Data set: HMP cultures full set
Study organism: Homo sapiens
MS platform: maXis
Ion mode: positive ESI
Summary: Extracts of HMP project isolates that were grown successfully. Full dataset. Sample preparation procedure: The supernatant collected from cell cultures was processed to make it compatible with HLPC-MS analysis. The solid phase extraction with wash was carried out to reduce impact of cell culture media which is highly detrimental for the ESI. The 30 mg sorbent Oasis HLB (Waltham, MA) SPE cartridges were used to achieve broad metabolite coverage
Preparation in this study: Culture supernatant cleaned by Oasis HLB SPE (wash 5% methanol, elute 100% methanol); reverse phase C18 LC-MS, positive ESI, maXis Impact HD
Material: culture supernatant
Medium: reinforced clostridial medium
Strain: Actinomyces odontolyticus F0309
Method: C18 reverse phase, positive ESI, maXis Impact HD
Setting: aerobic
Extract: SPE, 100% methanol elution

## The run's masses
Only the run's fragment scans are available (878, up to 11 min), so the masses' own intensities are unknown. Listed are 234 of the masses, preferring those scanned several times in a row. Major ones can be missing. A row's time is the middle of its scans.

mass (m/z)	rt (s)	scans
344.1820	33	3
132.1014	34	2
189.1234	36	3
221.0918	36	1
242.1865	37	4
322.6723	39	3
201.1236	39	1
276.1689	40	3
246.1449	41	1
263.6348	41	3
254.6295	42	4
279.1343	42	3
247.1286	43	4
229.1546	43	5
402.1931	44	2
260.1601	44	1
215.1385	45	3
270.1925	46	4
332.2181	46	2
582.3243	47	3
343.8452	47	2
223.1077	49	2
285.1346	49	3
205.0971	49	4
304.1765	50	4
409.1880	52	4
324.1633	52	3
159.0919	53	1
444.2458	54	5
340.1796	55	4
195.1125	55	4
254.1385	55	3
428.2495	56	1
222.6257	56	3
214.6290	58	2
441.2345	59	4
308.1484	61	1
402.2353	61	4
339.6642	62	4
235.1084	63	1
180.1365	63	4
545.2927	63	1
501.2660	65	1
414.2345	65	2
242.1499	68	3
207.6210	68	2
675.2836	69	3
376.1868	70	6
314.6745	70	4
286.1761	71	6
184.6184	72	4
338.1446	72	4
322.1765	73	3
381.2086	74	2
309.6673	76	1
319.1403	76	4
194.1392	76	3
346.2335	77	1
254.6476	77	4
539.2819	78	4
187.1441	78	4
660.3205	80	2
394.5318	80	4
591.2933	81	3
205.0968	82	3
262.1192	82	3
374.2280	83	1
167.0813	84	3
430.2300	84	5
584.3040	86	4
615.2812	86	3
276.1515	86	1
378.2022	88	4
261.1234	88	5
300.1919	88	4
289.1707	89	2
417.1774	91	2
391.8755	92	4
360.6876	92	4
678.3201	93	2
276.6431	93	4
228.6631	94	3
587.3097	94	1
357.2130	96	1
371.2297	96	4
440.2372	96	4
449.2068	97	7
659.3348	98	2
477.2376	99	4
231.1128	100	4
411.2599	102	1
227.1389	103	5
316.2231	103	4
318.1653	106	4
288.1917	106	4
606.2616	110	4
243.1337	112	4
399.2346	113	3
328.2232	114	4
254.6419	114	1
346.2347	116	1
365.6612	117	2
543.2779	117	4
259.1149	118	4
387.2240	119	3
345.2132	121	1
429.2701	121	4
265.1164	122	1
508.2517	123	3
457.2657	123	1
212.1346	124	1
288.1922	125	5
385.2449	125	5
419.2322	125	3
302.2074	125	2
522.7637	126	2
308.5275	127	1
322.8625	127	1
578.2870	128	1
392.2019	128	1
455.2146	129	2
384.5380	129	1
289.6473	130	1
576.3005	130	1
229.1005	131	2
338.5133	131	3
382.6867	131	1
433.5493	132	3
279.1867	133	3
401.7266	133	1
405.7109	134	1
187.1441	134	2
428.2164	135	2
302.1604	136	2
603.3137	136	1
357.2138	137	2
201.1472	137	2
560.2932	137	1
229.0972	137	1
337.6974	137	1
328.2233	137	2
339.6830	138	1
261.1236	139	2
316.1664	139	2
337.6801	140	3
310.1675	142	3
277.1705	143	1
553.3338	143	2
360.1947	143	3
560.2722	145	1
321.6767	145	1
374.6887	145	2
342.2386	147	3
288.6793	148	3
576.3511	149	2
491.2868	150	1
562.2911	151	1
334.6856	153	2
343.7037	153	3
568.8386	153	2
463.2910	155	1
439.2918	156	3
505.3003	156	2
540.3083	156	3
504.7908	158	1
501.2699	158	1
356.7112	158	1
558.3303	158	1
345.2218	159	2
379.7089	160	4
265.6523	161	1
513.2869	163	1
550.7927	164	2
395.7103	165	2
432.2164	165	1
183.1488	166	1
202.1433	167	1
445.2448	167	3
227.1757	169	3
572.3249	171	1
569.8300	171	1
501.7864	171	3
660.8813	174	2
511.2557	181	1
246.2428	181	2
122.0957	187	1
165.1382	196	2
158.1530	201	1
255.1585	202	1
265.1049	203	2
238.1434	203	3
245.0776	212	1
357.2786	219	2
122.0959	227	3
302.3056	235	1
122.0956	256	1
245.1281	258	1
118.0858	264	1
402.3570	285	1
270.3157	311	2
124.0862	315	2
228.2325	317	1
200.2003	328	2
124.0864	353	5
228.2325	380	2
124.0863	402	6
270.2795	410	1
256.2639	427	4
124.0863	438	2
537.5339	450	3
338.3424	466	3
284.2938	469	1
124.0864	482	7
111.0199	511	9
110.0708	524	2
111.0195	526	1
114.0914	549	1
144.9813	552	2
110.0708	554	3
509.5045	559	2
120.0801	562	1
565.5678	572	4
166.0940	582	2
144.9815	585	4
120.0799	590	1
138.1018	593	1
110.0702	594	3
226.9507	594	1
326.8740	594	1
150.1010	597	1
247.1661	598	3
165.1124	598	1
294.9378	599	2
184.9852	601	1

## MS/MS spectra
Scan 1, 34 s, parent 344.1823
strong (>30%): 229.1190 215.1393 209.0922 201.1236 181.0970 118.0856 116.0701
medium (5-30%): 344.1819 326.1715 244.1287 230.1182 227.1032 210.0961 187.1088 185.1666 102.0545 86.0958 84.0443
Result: Likely Glu-Val-Pro, CC(C)C(NC(=O)C(N)CCC(=O)O)C(=O)N1CCCC1C(=O)O or a close isomer (C15H25N3O6, [M+H]+). Confidence 0.71. Likely class: Carboxylic acids and derivatives.
Annotated peaks:
- m/z 84.0443 C4H6NO+
- m/z 86.0958 C5H12N+
- m/z 102.0545 C4H8NO2+
- m/z 116.0701 C5H10NO2+
- m/z 118.0856 C5H12NO2+
- m/z 181.0970 C9H13N2O2+
- m/z 187.1088 C11H13N3+•
- m/z 201.1236 C9H17N2O3+
- m/z 209.0922 C10H13N2O3+
- m/z 215.1393 C10H19N2O3+
- m/z 227.1032 C10H15N2O4+
- m/z 229.1190 C10H17N2O4+
- m/z 230.1182 C14H16NO2+
- m/z 244.1287 C10H18N3O4+
- m/z 326.1715 C15H24N3O5+ loss of H2O
- m/z 344.1819 precursor

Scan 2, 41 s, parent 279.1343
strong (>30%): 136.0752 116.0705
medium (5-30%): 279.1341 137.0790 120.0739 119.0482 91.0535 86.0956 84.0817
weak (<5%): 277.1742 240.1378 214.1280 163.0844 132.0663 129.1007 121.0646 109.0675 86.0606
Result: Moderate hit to tyrosyl-proline, NC(Cc1ccc(O)cc1)C(=O)N1CCCC1C(=O)O; C14H18N2O4 as [M+H]+. The formula is firmer than the structure. Compound class: Organic acids and derivatives / Carboxylic acids and derivatives.
Annotated peaks:
- m/z 86.0956 C5H12N+
- m/z 91.0535 C7H7+
- m/z 116.0705 C5H10NO2+
- m/z 119.0482 C8H7O+
- m/z 121.0646 C8H9O+
- m/z 136.0752 C8H10NO+
- m/z 279.1341 precursor

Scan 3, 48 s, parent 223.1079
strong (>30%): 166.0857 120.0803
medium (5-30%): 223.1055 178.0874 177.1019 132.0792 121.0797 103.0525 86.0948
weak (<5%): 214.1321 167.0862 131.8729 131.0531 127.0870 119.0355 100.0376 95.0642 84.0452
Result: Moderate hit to Glycyl-L-phenylalanine, C(c1ccccc1)C(NC(=O)CN)C(=O)O; C11H14N2O3 as [M+H]+. The formula is firmer than the structure. (Organic acids and derivatives > Carboxylic acids and derivatives).
Annotated peaks:
- m/z 166.0857 C9H12NO2+ loss of C2H3NO
- m/z 177.1019 C10H13N2O+ loss of CH2O2
- m/z 223.1055 precursor

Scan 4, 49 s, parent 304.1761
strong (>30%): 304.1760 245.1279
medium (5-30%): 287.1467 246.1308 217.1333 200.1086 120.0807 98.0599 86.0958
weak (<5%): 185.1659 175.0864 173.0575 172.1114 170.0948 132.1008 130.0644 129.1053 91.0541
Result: Likely N=C(N)NCCCC1NC(=O)C(Cc2ccccc2)NC1=O or a close isomer (C15H21N5O2, [M+H]+). Confidence 0.76. Likely class: Carboxylic acids and derivatives.
Annotated peaks:
- m/z 86.0958 C5H12N+
- m/z 91.0541 C7H7+
- m/z 98.0599 C5H8NO+
- m/z 130.0644 C9H8N+
- m/z 132.1008 C6H14NO2+
- m/z 170.0948 C12H12N+
- m/z 172.1114 C12H14N+
- m/z 175.0864 C10H11N2O+
- m/z 217.1333 C13H17N2O+ loss of C2H5N3O
- m/z 245.1279 C14H17N2O2+ loss of CH5N3
- m/z 304.1760 precursor

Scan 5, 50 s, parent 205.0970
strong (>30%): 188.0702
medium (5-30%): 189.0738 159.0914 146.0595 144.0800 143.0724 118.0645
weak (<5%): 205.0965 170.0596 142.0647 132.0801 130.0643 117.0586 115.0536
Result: [M+H]+, C11H12N2O2, NC(Cc1c[nH]c2ccccc12)C(=O)O, Tryptophan [level 2] Alternative with the same formula: O=C(O)CNCc1c[nH]c2ccccc12. Compound class: Indoles and derivatives.
Annotated peaks:
- m/z 115.0536 C9H7+ loss of C2H6N2O2
- m/z 118.0645 C8H8N+ loss of C3H5NO2
- m/z 130.0643 C9H8N+ loss of C2H5NO2
- m/z 132.0801 C9H10N+ loss of C2H3NO2
- m/z 142.0647 C10H8N+ loss of CH5NO2
- m/z 144.0800 C10H10N+ loss of CH3NO2
- m/z 146.0595 C9H8NO+ loss of C2H5NO
- m/z 159.0914 C10H11N2+ loss of CH2O2
- m/z 170.0596 C11H8NO+ loss of H2O + NH3
- m/z 188.0702 C11H10NO2+ loss of NH3
- m/z 205.0965 precursor

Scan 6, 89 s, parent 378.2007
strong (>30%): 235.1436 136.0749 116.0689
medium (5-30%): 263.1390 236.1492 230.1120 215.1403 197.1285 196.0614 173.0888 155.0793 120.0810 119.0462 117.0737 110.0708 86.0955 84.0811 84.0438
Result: [M+H]+ of C19H27N3O5; a weak lead is Tyr-Val-Pro, CC(C)C(NC(=O)C(N)Cc1ccc(O)cc1)C(=O)N1CCCC1C(=O)O or something close to it. Confidence 0.67. Likely class: Carboxylic acids and derivatives.
Annotated peaks:
- m/z 84.0438 C4H6NO+
- m/z 84.0811 C5H10N+
- m/z 86.0955 C5H12N+
- m/z 110.0708 C5H8N3+
- m/z 116.0689 C5H10NO2+
- m/z 136.0749 C8H10NO+
- m/z 197.1285 C10H17N2O2+
- m/z 230.1120 C9H16N3O4+
- m/z 235.1436 C13H19N2O2+
- m/z 263.1390 C14H19N2O3+

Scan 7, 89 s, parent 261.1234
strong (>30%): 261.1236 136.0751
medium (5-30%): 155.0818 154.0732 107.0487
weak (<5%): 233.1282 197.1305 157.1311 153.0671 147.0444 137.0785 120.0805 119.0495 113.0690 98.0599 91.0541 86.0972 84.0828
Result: C14H16N2O3, [M+H]+: cyclo(tyrosyl-prolyl) or an isomer (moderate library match). c1cc(O)ccc1CC1N=C(O)C2CCCN2C1=O. Belongs to Carboxylic acids and derivatives.
Annotated peaks:
- m/z 91.0541 C7H7+
- m/z 98.0599 C5H8NO+
- m/z 107.0487 C7H7O+
- m/z 119.0495 C8H7O+
- m/z 136.0751 C8H10NO+
- m/z 147.0444 C9H7O2+
- m/z 154.0732 C7H10N2O2+•
- m/z 155.0818 C7H11N2O2+
- m/z 233.1282 C13H17N2O2+ loss of CO
- m/z 261.1236 precursor

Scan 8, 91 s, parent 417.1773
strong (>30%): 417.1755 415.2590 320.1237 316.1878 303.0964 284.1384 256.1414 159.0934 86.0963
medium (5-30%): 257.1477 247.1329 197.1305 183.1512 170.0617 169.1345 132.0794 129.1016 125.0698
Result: Likely O=C(O)CC(NC(=O)C(Cc1c[nH]c2ccccc12)NC(=O)C1CCCN1)C(=O)O or a close isomer (C20H24N4O6, [M+H]+). Confidence 0.75.
Annotated peaks:
- m/z 86.0963 C5H12N+
- m/z 125.0698 C6H9N2O+
- m/z 132.0794 C9H10N+
- m/z 197.1305 C15H17+
- m/z 247.1329 C15H19O3+
- m/z 284.1384 C16H18N3O2+
- m/z 303.0964 C15H15N2O5+
- m/z 316.1878 C17H24N4O2+•
- m/z 320.1237 C15H18N3O5+ loss of C5H7NO
- m/z 417.1755 precursor

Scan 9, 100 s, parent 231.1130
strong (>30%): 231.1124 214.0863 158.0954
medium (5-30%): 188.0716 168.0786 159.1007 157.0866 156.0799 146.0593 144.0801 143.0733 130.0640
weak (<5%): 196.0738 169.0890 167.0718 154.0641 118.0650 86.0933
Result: C13H14N2O2, seen as [M+H]+. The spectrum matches Tetrahydroharman-3-carboxylic acid, CC1NC(C(=O)O)Cc2c1[nH]c1ccccc21 (MSI level 2). (Alkaloids and derivatives / Harmala alkaloids).
Annotated peaks:
- m/z 118.0650 C8H8N+
- m/z 130.0640 C9H8N+ indolylmethyl (quinolinium)
- m/z 143.0733 C10H9N+•
- m/z 144.0801 C10H10N+ loss of C3H5NO2
- m/z 146.0593 C9H8NO+ loss of C4H7NO
- m/z 154.0641 C11H8N+ loss of C2H7NO2
- m/z 156.0799 C11H10N+ loss of C2H5NO2
- m/z 158.0954 C11H12N+ loss of C2H3NO2
- m/z 196.0738 C13H10NO+ loss of H2O + NH3
- m/z 214.0863 C13H12NO2+ loss of NH3
- m/z 231.1124 precursor

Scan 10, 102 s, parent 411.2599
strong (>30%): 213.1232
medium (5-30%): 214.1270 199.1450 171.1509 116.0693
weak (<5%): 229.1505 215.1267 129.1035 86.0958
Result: Likely CC(C)C(N)C(=O)NC(C(=O)N1CCCC1C(=O)N1CCCC1C(=O)O)C(C)C or a close isomer (C20H34N4O5, [M+H]+). Confidence 0.76. Likely class: Polypeptides.
Annotated peaks:
- m/z 116.0693 C5H10NO2+
- m/z 213.1232 C10H17N2O3+

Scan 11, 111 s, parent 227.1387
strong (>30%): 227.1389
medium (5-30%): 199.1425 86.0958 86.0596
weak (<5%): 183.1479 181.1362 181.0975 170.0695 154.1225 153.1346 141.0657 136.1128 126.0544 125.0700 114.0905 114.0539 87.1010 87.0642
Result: C11H18N2O3, seen as [M+H]+. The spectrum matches cyclo(L-Leu-L-4-Hyp), CC(C)CC1NC(=O)C2CC(O)CN2C1=O (MSI level 2). No standard was run, so an isomer is possible. Class: Organic acids and derivatives > Carboxylic acids and derivatives.
Annotated peaks:
- m/z 86.0596 C4H8NO+
- m/z 86.0958 C5H12N+
- m/z 114.0539 C5H8NO2+
- m/z 114.0905 C6H12NO+
- m/z 154.1225 C9H16NO+ loss of C2H3NO2
- m/z 183.1479 C10H19N2O+ loss of CO2
- m/z 199.1425 C10H19N2O2+ loss of CO
- m/z 227.1389 precursor

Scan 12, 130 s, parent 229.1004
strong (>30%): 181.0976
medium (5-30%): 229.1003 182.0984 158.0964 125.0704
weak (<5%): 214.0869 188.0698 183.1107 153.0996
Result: [M+H]+ of C10H16N2O2S; a weak lead is cyclo(methionylpropyl), CSCCC1NC(=O)C2CCCN2C1=O or something close to it. Confidence 0.64. Likely class: Carboxylic acids and derivatives.
Annotated peaks:
- m/z 125.0704 C6H9N2O+
- m/z 181.0976 C9H13N2O2+ loss of CH4S
- m/z 229.1003 precursor

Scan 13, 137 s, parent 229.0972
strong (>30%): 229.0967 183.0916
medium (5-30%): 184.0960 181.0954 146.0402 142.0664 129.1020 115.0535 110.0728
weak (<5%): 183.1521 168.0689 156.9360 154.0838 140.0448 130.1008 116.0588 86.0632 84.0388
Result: Tentatively CC1=NC(C(=O)O)Cc2c1[nH]c1ccccc21 (C13H12N2O2, [M+H]+). A better scan would help confirm this. Confidence 0.56.
Annotated peaks:
- m/z 115.0535 C9H7+
- m/z 183.0916 C12H11N2+ loss of CH2O2
- m/z 229.0967 precursor
Possible structures for C13H12N2O2 [M+H]+ (probability):
- CC1=NC(C(=O)O)Cc2c1[nH]c1ccccc21 (56%)
- something else (44%)

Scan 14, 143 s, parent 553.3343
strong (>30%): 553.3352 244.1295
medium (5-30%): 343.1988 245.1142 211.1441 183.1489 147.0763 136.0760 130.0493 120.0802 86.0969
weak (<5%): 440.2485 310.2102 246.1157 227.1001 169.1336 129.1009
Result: [M+H]+ of C26H44N6O7; a weak lead is CC(C)CC(N)C(=O)N1CCCC1C(=O)NC(C(=O)N1CCCC1C(=O)NC(CCC(N)=O)C(=O)O)C(C)C or something close to it. Confidence 0.58.
Annotated peaks:
- m/z 86.0969 C5H12N+
- m/z 130.0493 C5H8NO3+
- m/z 136.0760 C8H10NO+
- m/z 147.0763 C5H11N2O3+
- m/z 183.1489 C10H19N2O+
- m/z 211.1441 C11H19N2O2+
- m/z 245.1142 C11H13N6O+
- m/z 310.2102 C16H28N3O3+
- m/z 440.2485 C20H34N5O6+
- m/z 553.3352 precursor

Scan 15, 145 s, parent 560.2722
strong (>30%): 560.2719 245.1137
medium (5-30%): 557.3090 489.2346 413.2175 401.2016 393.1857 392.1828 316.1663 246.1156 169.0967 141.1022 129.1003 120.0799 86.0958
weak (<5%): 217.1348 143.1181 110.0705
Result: Likely CC(N)C(=O)N1CCCC1C(=O)NC(Cc1ccccc1)C(=O)N1CCCC1C(=O)NC(CCC(=O)O)C(=O)O or a close isomer (C27H37N5O8, [M+H]+). Confidence 0.75.
Annotated peaks:
- m/z 86.0958 C5H12N+
- m/z 110.0705 C5H8N3+
- m/z 141.1022 C7H13N2O+
- m/z 143.1181 C7H15N2O+
- m/z 169.0967 C8H13N2O2+
- m/z 245.1137 C10H17N2O5+
- m/z 401.2016 C17H29N4O7+
- m/z 489.2346 C24H33N4O7+ loss of C3H5NO
- m/z 560.2719 precursor

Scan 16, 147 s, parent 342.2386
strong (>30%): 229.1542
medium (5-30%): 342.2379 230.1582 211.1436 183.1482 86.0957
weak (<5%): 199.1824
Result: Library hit: diprotin A; C17H31N3O4; [M+H]+; CCC(C)C(N)C(=O)N1CCCC1C(=O)NC(C(=O)O)C(C)CC. No standard was run, so an isomer is possible. Class: Carboxylic acids and derivatives.
Annotated peaks:
- m/z 86.0957 C5H12N+
- m/z 183.1482 C10H19N2O+
- m/z 211.1436 C11H19N2O2+
- m/z 229.1542 C11H21N2O3+
- m/z 342.2379 precursor

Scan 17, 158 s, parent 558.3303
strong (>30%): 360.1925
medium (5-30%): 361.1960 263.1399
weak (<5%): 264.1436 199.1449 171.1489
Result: Likely CC(C)C(N)C(=O)NC(C(=O)N1CCCC1C(=O)N1CCCC1C(=O)NC(Cc1ccccc1)C(=O)O)C(C)C or a close isomer (C29H43N5O6, [M+H]+). Confidence 0.78. Likely class: Polypeptides.
Annotated peaks:
- m/z 360.1925 C19H26N3O4+

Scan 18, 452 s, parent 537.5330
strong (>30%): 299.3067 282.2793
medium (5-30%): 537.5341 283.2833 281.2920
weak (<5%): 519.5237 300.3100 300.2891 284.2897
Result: [M+H]+ of C34H68N2O2; a weak lead is N-[2-(hexadecanoylamino)ethyl]hexadecanamide, CCCCCCCCCCCCCCCC(=O)NCCNC(=O)CCCCCCCCCCCCCCC or something close to it. Confidence 0.68. Likely class: Fatty Acyls.
Annotated peaks:
- m/z 281.2920 C18H37N2+
- m/z 282.2793 C18H36NO+
- m/z 299.3067 C18H39N2O+
- m/z 537.5341 precursor

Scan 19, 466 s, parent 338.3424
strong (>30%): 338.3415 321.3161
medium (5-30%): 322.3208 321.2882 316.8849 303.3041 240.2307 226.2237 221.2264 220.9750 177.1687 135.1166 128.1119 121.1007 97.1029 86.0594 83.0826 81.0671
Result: Probably FA 22:1 amide, C22H43NO, as [M+H]+.

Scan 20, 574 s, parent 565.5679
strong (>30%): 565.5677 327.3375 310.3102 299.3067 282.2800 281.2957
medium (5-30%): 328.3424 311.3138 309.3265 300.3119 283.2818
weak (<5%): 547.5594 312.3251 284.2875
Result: Likely N-[2-(hexadecanoylamino)ethyl]octadecanamide, CCCCCCCCCCCCCCCCCC(=O)NCCNC(=O)CCCCCCCCCCCCCCC or a close isomer (C36H72N2O2, [M+H]+). Confidence 0.73. Likely class: Fatty Acyls.
Annotated peaks:
- m/z 281.2957 C18H37N2+
- m/z 282.2800 C18H36NO+
- m/z 299.3067 C18H39N2O+
- m/z 309.3265 C20H41N2+
- m/z 310.3102 C20H40NO+
- m/z 327.3375 C20H43N2O+

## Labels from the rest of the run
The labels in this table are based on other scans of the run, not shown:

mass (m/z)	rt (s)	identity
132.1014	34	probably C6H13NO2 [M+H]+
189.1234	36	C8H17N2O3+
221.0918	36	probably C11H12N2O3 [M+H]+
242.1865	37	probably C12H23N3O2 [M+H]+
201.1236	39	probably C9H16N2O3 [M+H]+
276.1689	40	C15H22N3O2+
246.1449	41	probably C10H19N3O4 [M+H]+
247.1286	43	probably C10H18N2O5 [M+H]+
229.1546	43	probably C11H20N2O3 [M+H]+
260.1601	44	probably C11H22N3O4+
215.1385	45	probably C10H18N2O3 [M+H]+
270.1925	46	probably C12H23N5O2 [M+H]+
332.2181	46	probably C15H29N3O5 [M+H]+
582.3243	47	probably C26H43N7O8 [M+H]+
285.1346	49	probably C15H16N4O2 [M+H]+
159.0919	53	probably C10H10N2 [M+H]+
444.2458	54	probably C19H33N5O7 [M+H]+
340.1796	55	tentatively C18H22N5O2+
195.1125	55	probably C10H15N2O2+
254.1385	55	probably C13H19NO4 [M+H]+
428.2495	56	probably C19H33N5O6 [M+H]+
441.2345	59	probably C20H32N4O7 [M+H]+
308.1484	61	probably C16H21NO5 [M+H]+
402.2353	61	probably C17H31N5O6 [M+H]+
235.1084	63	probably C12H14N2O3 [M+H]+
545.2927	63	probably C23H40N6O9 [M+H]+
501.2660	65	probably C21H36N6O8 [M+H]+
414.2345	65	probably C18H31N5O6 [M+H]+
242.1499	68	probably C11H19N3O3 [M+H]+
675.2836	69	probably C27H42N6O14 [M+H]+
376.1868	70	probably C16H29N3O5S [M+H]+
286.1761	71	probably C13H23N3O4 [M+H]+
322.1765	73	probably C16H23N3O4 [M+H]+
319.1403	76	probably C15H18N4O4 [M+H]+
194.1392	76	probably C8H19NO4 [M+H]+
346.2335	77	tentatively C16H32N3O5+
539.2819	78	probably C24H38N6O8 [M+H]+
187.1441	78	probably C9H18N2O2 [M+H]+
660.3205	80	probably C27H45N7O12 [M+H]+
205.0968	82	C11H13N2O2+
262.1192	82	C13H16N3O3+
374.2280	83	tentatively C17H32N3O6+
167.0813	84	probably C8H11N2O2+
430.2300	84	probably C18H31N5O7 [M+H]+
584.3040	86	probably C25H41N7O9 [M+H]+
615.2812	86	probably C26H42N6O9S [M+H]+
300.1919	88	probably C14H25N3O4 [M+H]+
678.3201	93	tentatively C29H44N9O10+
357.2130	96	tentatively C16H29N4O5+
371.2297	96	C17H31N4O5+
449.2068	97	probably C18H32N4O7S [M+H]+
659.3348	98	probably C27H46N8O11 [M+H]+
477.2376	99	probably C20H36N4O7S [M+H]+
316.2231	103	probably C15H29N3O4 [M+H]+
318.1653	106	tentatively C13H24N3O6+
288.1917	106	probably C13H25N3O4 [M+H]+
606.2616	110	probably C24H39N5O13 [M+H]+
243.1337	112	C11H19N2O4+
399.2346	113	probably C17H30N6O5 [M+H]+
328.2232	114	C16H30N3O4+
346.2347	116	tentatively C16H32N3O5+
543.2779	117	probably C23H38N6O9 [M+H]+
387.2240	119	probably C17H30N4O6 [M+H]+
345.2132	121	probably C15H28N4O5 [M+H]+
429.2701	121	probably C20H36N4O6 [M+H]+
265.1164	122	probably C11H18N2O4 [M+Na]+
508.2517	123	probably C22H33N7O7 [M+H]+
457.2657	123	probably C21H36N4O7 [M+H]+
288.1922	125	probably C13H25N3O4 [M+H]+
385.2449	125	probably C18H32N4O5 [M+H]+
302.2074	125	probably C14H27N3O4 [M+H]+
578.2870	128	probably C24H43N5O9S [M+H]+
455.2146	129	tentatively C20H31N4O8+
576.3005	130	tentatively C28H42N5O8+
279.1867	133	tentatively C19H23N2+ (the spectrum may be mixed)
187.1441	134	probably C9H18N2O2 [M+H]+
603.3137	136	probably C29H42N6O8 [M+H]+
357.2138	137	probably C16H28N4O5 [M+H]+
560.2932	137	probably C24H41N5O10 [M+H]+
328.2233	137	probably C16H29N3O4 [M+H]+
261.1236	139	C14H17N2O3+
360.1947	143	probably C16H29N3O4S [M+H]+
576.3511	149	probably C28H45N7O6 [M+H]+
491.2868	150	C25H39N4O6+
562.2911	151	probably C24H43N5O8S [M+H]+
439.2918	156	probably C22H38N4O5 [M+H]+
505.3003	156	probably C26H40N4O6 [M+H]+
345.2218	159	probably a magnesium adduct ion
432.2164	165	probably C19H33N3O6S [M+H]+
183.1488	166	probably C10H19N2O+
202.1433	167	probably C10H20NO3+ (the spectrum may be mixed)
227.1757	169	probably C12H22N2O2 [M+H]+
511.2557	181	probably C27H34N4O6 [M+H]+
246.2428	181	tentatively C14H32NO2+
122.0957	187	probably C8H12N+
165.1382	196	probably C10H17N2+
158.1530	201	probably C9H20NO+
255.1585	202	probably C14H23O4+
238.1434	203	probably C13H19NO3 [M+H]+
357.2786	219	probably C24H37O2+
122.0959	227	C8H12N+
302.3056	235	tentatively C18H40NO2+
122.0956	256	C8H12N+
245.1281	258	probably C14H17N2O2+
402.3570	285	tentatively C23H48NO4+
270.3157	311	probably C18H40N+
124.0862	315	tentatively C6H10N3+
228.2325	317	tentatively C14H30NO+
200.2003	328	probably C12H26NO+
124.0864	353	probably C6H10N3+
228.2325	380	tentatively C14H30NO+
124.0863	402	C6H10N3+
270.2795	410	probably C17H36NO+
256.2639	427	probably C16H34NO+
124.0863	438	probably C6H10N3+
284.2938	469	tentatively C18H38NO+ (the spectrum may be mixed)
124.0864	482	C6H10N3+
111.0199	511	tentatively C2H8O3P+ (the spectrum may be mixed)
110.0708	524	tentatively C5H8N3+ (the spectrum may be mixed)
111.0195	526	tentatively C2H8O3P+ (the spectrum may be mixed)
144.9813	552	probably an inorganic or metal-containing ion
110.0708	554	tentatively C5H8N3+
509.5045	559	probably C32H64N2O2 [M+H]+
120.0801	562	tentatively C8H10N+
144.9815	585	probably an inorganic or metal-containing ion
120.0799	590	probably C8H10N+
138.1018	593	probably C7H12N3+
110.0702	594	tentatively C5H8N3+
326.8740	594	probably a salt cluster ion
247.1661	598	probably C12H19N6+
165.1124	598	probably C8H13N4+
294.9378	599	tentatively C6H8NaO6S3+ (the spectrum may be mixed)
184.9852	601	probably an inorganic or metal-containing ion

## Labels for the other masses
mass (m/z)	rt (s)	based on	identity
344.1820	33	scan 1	likely Glu-Val-Pro or an isomer, C15H25N3O6 [M+H]+
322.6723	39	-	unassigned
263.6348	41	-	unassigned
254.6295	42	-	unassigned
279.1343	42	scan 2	tentatively tyrosyl-proline or an isomer, C14H18N2O4 [M+H]+
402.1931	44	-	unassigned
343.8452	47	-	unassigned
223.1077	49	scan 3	tentatively Glycyl-L-phenylalanine or an isomer, C11H14N2O3 [M+H]+
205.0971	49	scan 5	putatively Tryptophan or an isomer, C11H12N2O2 [M+H]+
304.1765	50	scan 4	likely N=C(N)NCCCC1NC(=O)C(Cc2ccccc2)NC1=O or an isomer, C15H21N5O2 [M+H]+
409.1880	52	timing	probably [2M+H]+ of the molecule that gives 205.0971 (putatively Tryptophan or an isomer)
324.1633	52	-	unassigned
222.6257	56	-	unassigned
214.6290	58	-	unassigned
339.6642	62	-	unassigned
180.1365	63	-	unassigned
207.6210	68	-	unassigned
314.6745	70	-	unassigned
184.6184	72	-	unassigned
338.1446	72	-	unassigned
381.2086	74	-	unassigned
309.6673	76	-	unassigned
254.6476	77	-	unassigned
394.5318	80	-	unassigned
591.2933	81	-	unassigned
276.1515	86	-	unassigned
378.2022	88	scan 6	tentatively Tyr-Val-Pro or an isomer, C19H27N3O5 [M+H]+
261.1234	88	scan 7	tentatively cyclo(tyrosyl-prolyl) or an isomer, C14H16N2O3 [M+H]+
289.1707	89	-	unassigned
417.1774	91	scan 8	likely O=C(O)CC(NC(=O)C(Cc1c[nH]c2ccccc12)NC(=O)C1CCCN1)C(=O)O or an isomer, C20H24N4O6 [M+H]+
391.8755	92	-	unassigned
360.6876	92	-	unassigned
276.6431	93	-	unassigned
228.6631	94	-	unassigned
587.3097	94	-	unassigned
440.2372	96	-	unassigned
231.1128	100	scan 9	putatively Tetrahydroharman-3-carboxylic acid, C13H14N2O2 [M+H]+
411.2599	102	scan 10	likely CC(C)C(N)C(=O)NC(C(=O)N1CCCC1C(=O)N1CCCC1C(=O)O)C(C)C or an isomer, C20H34N4O5 [M+H]+
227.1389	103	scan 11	putatively cyclo(L-Leu-L-4-Hyp) or an isomer, C11H18N2O3 [M+H]+
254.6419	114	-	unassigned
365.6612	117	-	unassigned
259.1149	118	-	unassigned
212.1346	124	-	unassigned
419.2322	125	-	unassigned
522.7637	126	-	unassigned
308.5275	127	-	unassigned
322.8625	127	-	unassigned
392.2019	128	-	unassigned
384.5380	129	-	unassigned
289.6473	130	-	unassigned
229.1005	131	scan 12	tentatively cyclo(methionylpropyl) or an isomer, C10H16N2O2S [M+H]+
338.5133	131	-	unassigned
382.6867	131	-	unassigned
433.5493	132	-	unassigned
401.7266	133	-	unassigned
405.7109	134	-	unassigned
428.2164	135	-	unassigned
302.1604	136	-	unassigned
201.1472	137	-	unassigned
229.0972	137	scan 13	tentatively CC1=NC(C(=O)O)Cc2c1[nH]c1ccccc21, C13H12N2O2 [M+H]+
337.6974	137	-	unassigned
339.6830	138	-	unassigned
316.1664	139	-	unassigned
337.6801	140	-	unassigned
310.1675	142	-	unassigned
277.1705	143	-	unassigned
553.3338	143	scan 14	tentatively CC(C)CC(N)C(=O)N1CCCC1C(=O)NC(C(=O)N1CCCC1C(=O)NC(CCC(N)=O)C(=O)O)C(C)C or an isomer, C26H44N6O7 [M+H]+
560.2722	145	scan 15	likely CC(N)C(=O)N1CCCC1C(=O)NC(Cc1ccccc1)C(=O)N1CCCC1C(=O)NC(CCC(=O)O)C(=O)O or an isomer, C27H37N5O8 [M+H]+
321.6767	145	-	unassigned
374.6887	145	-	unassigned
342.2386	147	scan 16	putatively diprotin A or an isomer, C17H31N3O4 [M+H]+
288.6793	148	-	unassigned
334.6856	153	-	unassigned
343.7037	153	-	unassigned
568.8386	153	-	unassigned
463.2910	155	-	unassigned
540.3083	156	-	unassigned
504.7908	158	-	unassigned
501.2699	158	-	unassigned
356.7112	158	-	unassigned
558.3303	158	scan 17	likely CC(C)C(N)C(=O)NC(C(=O)N1CCCC1C(=O)N1CCCC1C(=O)NC(Cc1ccccc1)C(=O)O)C(C)C or an isomer, C29H43N5O6 [M+H]+
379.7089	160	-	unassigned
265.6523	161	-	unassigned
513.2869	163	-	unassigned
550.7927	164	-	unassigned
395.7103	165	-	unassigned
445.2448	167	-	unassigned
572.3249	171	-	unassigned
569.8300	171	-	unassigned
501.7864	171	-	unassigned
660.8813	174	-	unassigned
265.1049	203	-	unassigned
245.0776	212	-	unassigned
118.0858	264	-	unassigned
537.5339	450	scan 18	tentatively N-[2-(hexadecanoylamino)ethyl]hexadecanamide or an isomer, C34H68N2O2 [M+H]+, usually a lab contaminant
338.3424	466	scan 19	likely FA 22:1 amide, C22H43NO [M+H]+, usually a lab contaminant
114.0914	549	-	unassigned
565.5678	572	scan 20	likely N-[2-(hexadecanoylamino)ethyl]octadecanamide or an isomer, C36H72N2O2 [M+H]+, usually a lab contaminant
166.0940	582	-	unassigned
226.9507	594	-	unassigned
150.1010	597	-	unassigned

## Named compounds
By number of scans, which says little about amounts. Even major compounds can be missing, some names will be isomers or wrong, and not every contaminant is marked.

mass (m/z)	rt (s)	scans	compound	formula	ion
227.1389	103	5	putatively cyclo(L-Leu-L-4-Hyp) or an isomer	C11H18N2O3	[M+H]+
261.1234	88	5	tentatively cyclo(tyrosyl-prolyl) or an isomer	C14H16N2O3	[M+H]+
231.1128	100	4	putatively Tetrahydroharman-3-carboxylic acid	C13H14N2O2	[M+H]+
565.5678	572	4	likely N-[2-(hexadecanoylamino)ethyl]octadecanamide or an isomer, usually a lab contaminant	C36H72N2O2	[M+H]+
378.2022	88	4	tentatively Tyr-Val-Pro or an isomer	C19H27N3O5	[M+H]+
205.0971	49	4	putatively Tryptophan or an isomer	C11H12N2O2	[M+H]+
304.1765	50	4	likely N=C(N)NCCCC1NC(=O)C(Cc2ccccc2)NC1=O or an isomer	C15H21N5O2	[M+H]+
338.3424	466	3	likely FA 22:1 amide, usually a lab contaminant	C22H43NO	[M+H]+
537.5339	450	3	tentatively N-[2-(hexadecanoylamino)ethyl]hexadecanamide or an isomer, usually a lab contaminant	C34H68N2O2	[M+H]+
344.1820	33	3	likely Glu-Val-Pro or an isomer	C15H25N3O6	[M+H]+
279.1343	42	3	tentatively tyrosyl-proline or an isomer	C14H18N2O4	[M+H]+
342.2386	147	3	putatively diprotin A or an isomer	C17H31N3O4	[M+H]+
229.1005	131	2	tentatively cyclo(methionylpropyl) or an isomer	C10H16N2O2S	[M+H]+
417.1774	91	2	likely O=C(O)CC(NC(=O)C(Cc1c[nH]c2ccccc12)NC(=O)C1CCCN1)C(=O)O or an isomer	C20H24N4O6	[M+H]+
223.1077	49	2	tentatively Glycyl-L-phenylalanine or an isomer	C11H14N2O3	[M+H]+
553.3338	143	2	tentatively CC(C)CC(N)C(=O)N1CCCC1C(=O)NC(C(=O)N1CCCC1C(=O)NC(CCC(N)=O)C(=O)O)C(C)C or an isomer	C26H44N6O7	[M+H]+
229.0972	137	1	tentatively CC1=NC(C(=O)O)Cc2c1[nH]c1ccccc21	C13H12N2O2	[M+H]+
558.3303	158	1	likely CC(C)C(N)C(=O)NC(C(=O)N1CCCC1C(=O)N1CCCC1C(=O)NC(Cc1ccccc1)C(=O)O)C(C)C or an isomer	C29H43N5O6	[M+H]+
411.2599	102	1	likely CC(C)C(N)C(=O)NC(C(=O)N1CCCC1C(=O)N1CCCC1C(=O)O)C(C)C or an isomer	C20H34N4O5	[M+H]+
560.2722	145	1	likely CC(N)C(=O)N1CCCC1C(=O)NC(Cc1ccccc1)C(=O)N1CCCC1C(=O)NC(CCC(=O)O)C(=O)O or an isomer	C27H37N5O8	[M+H]+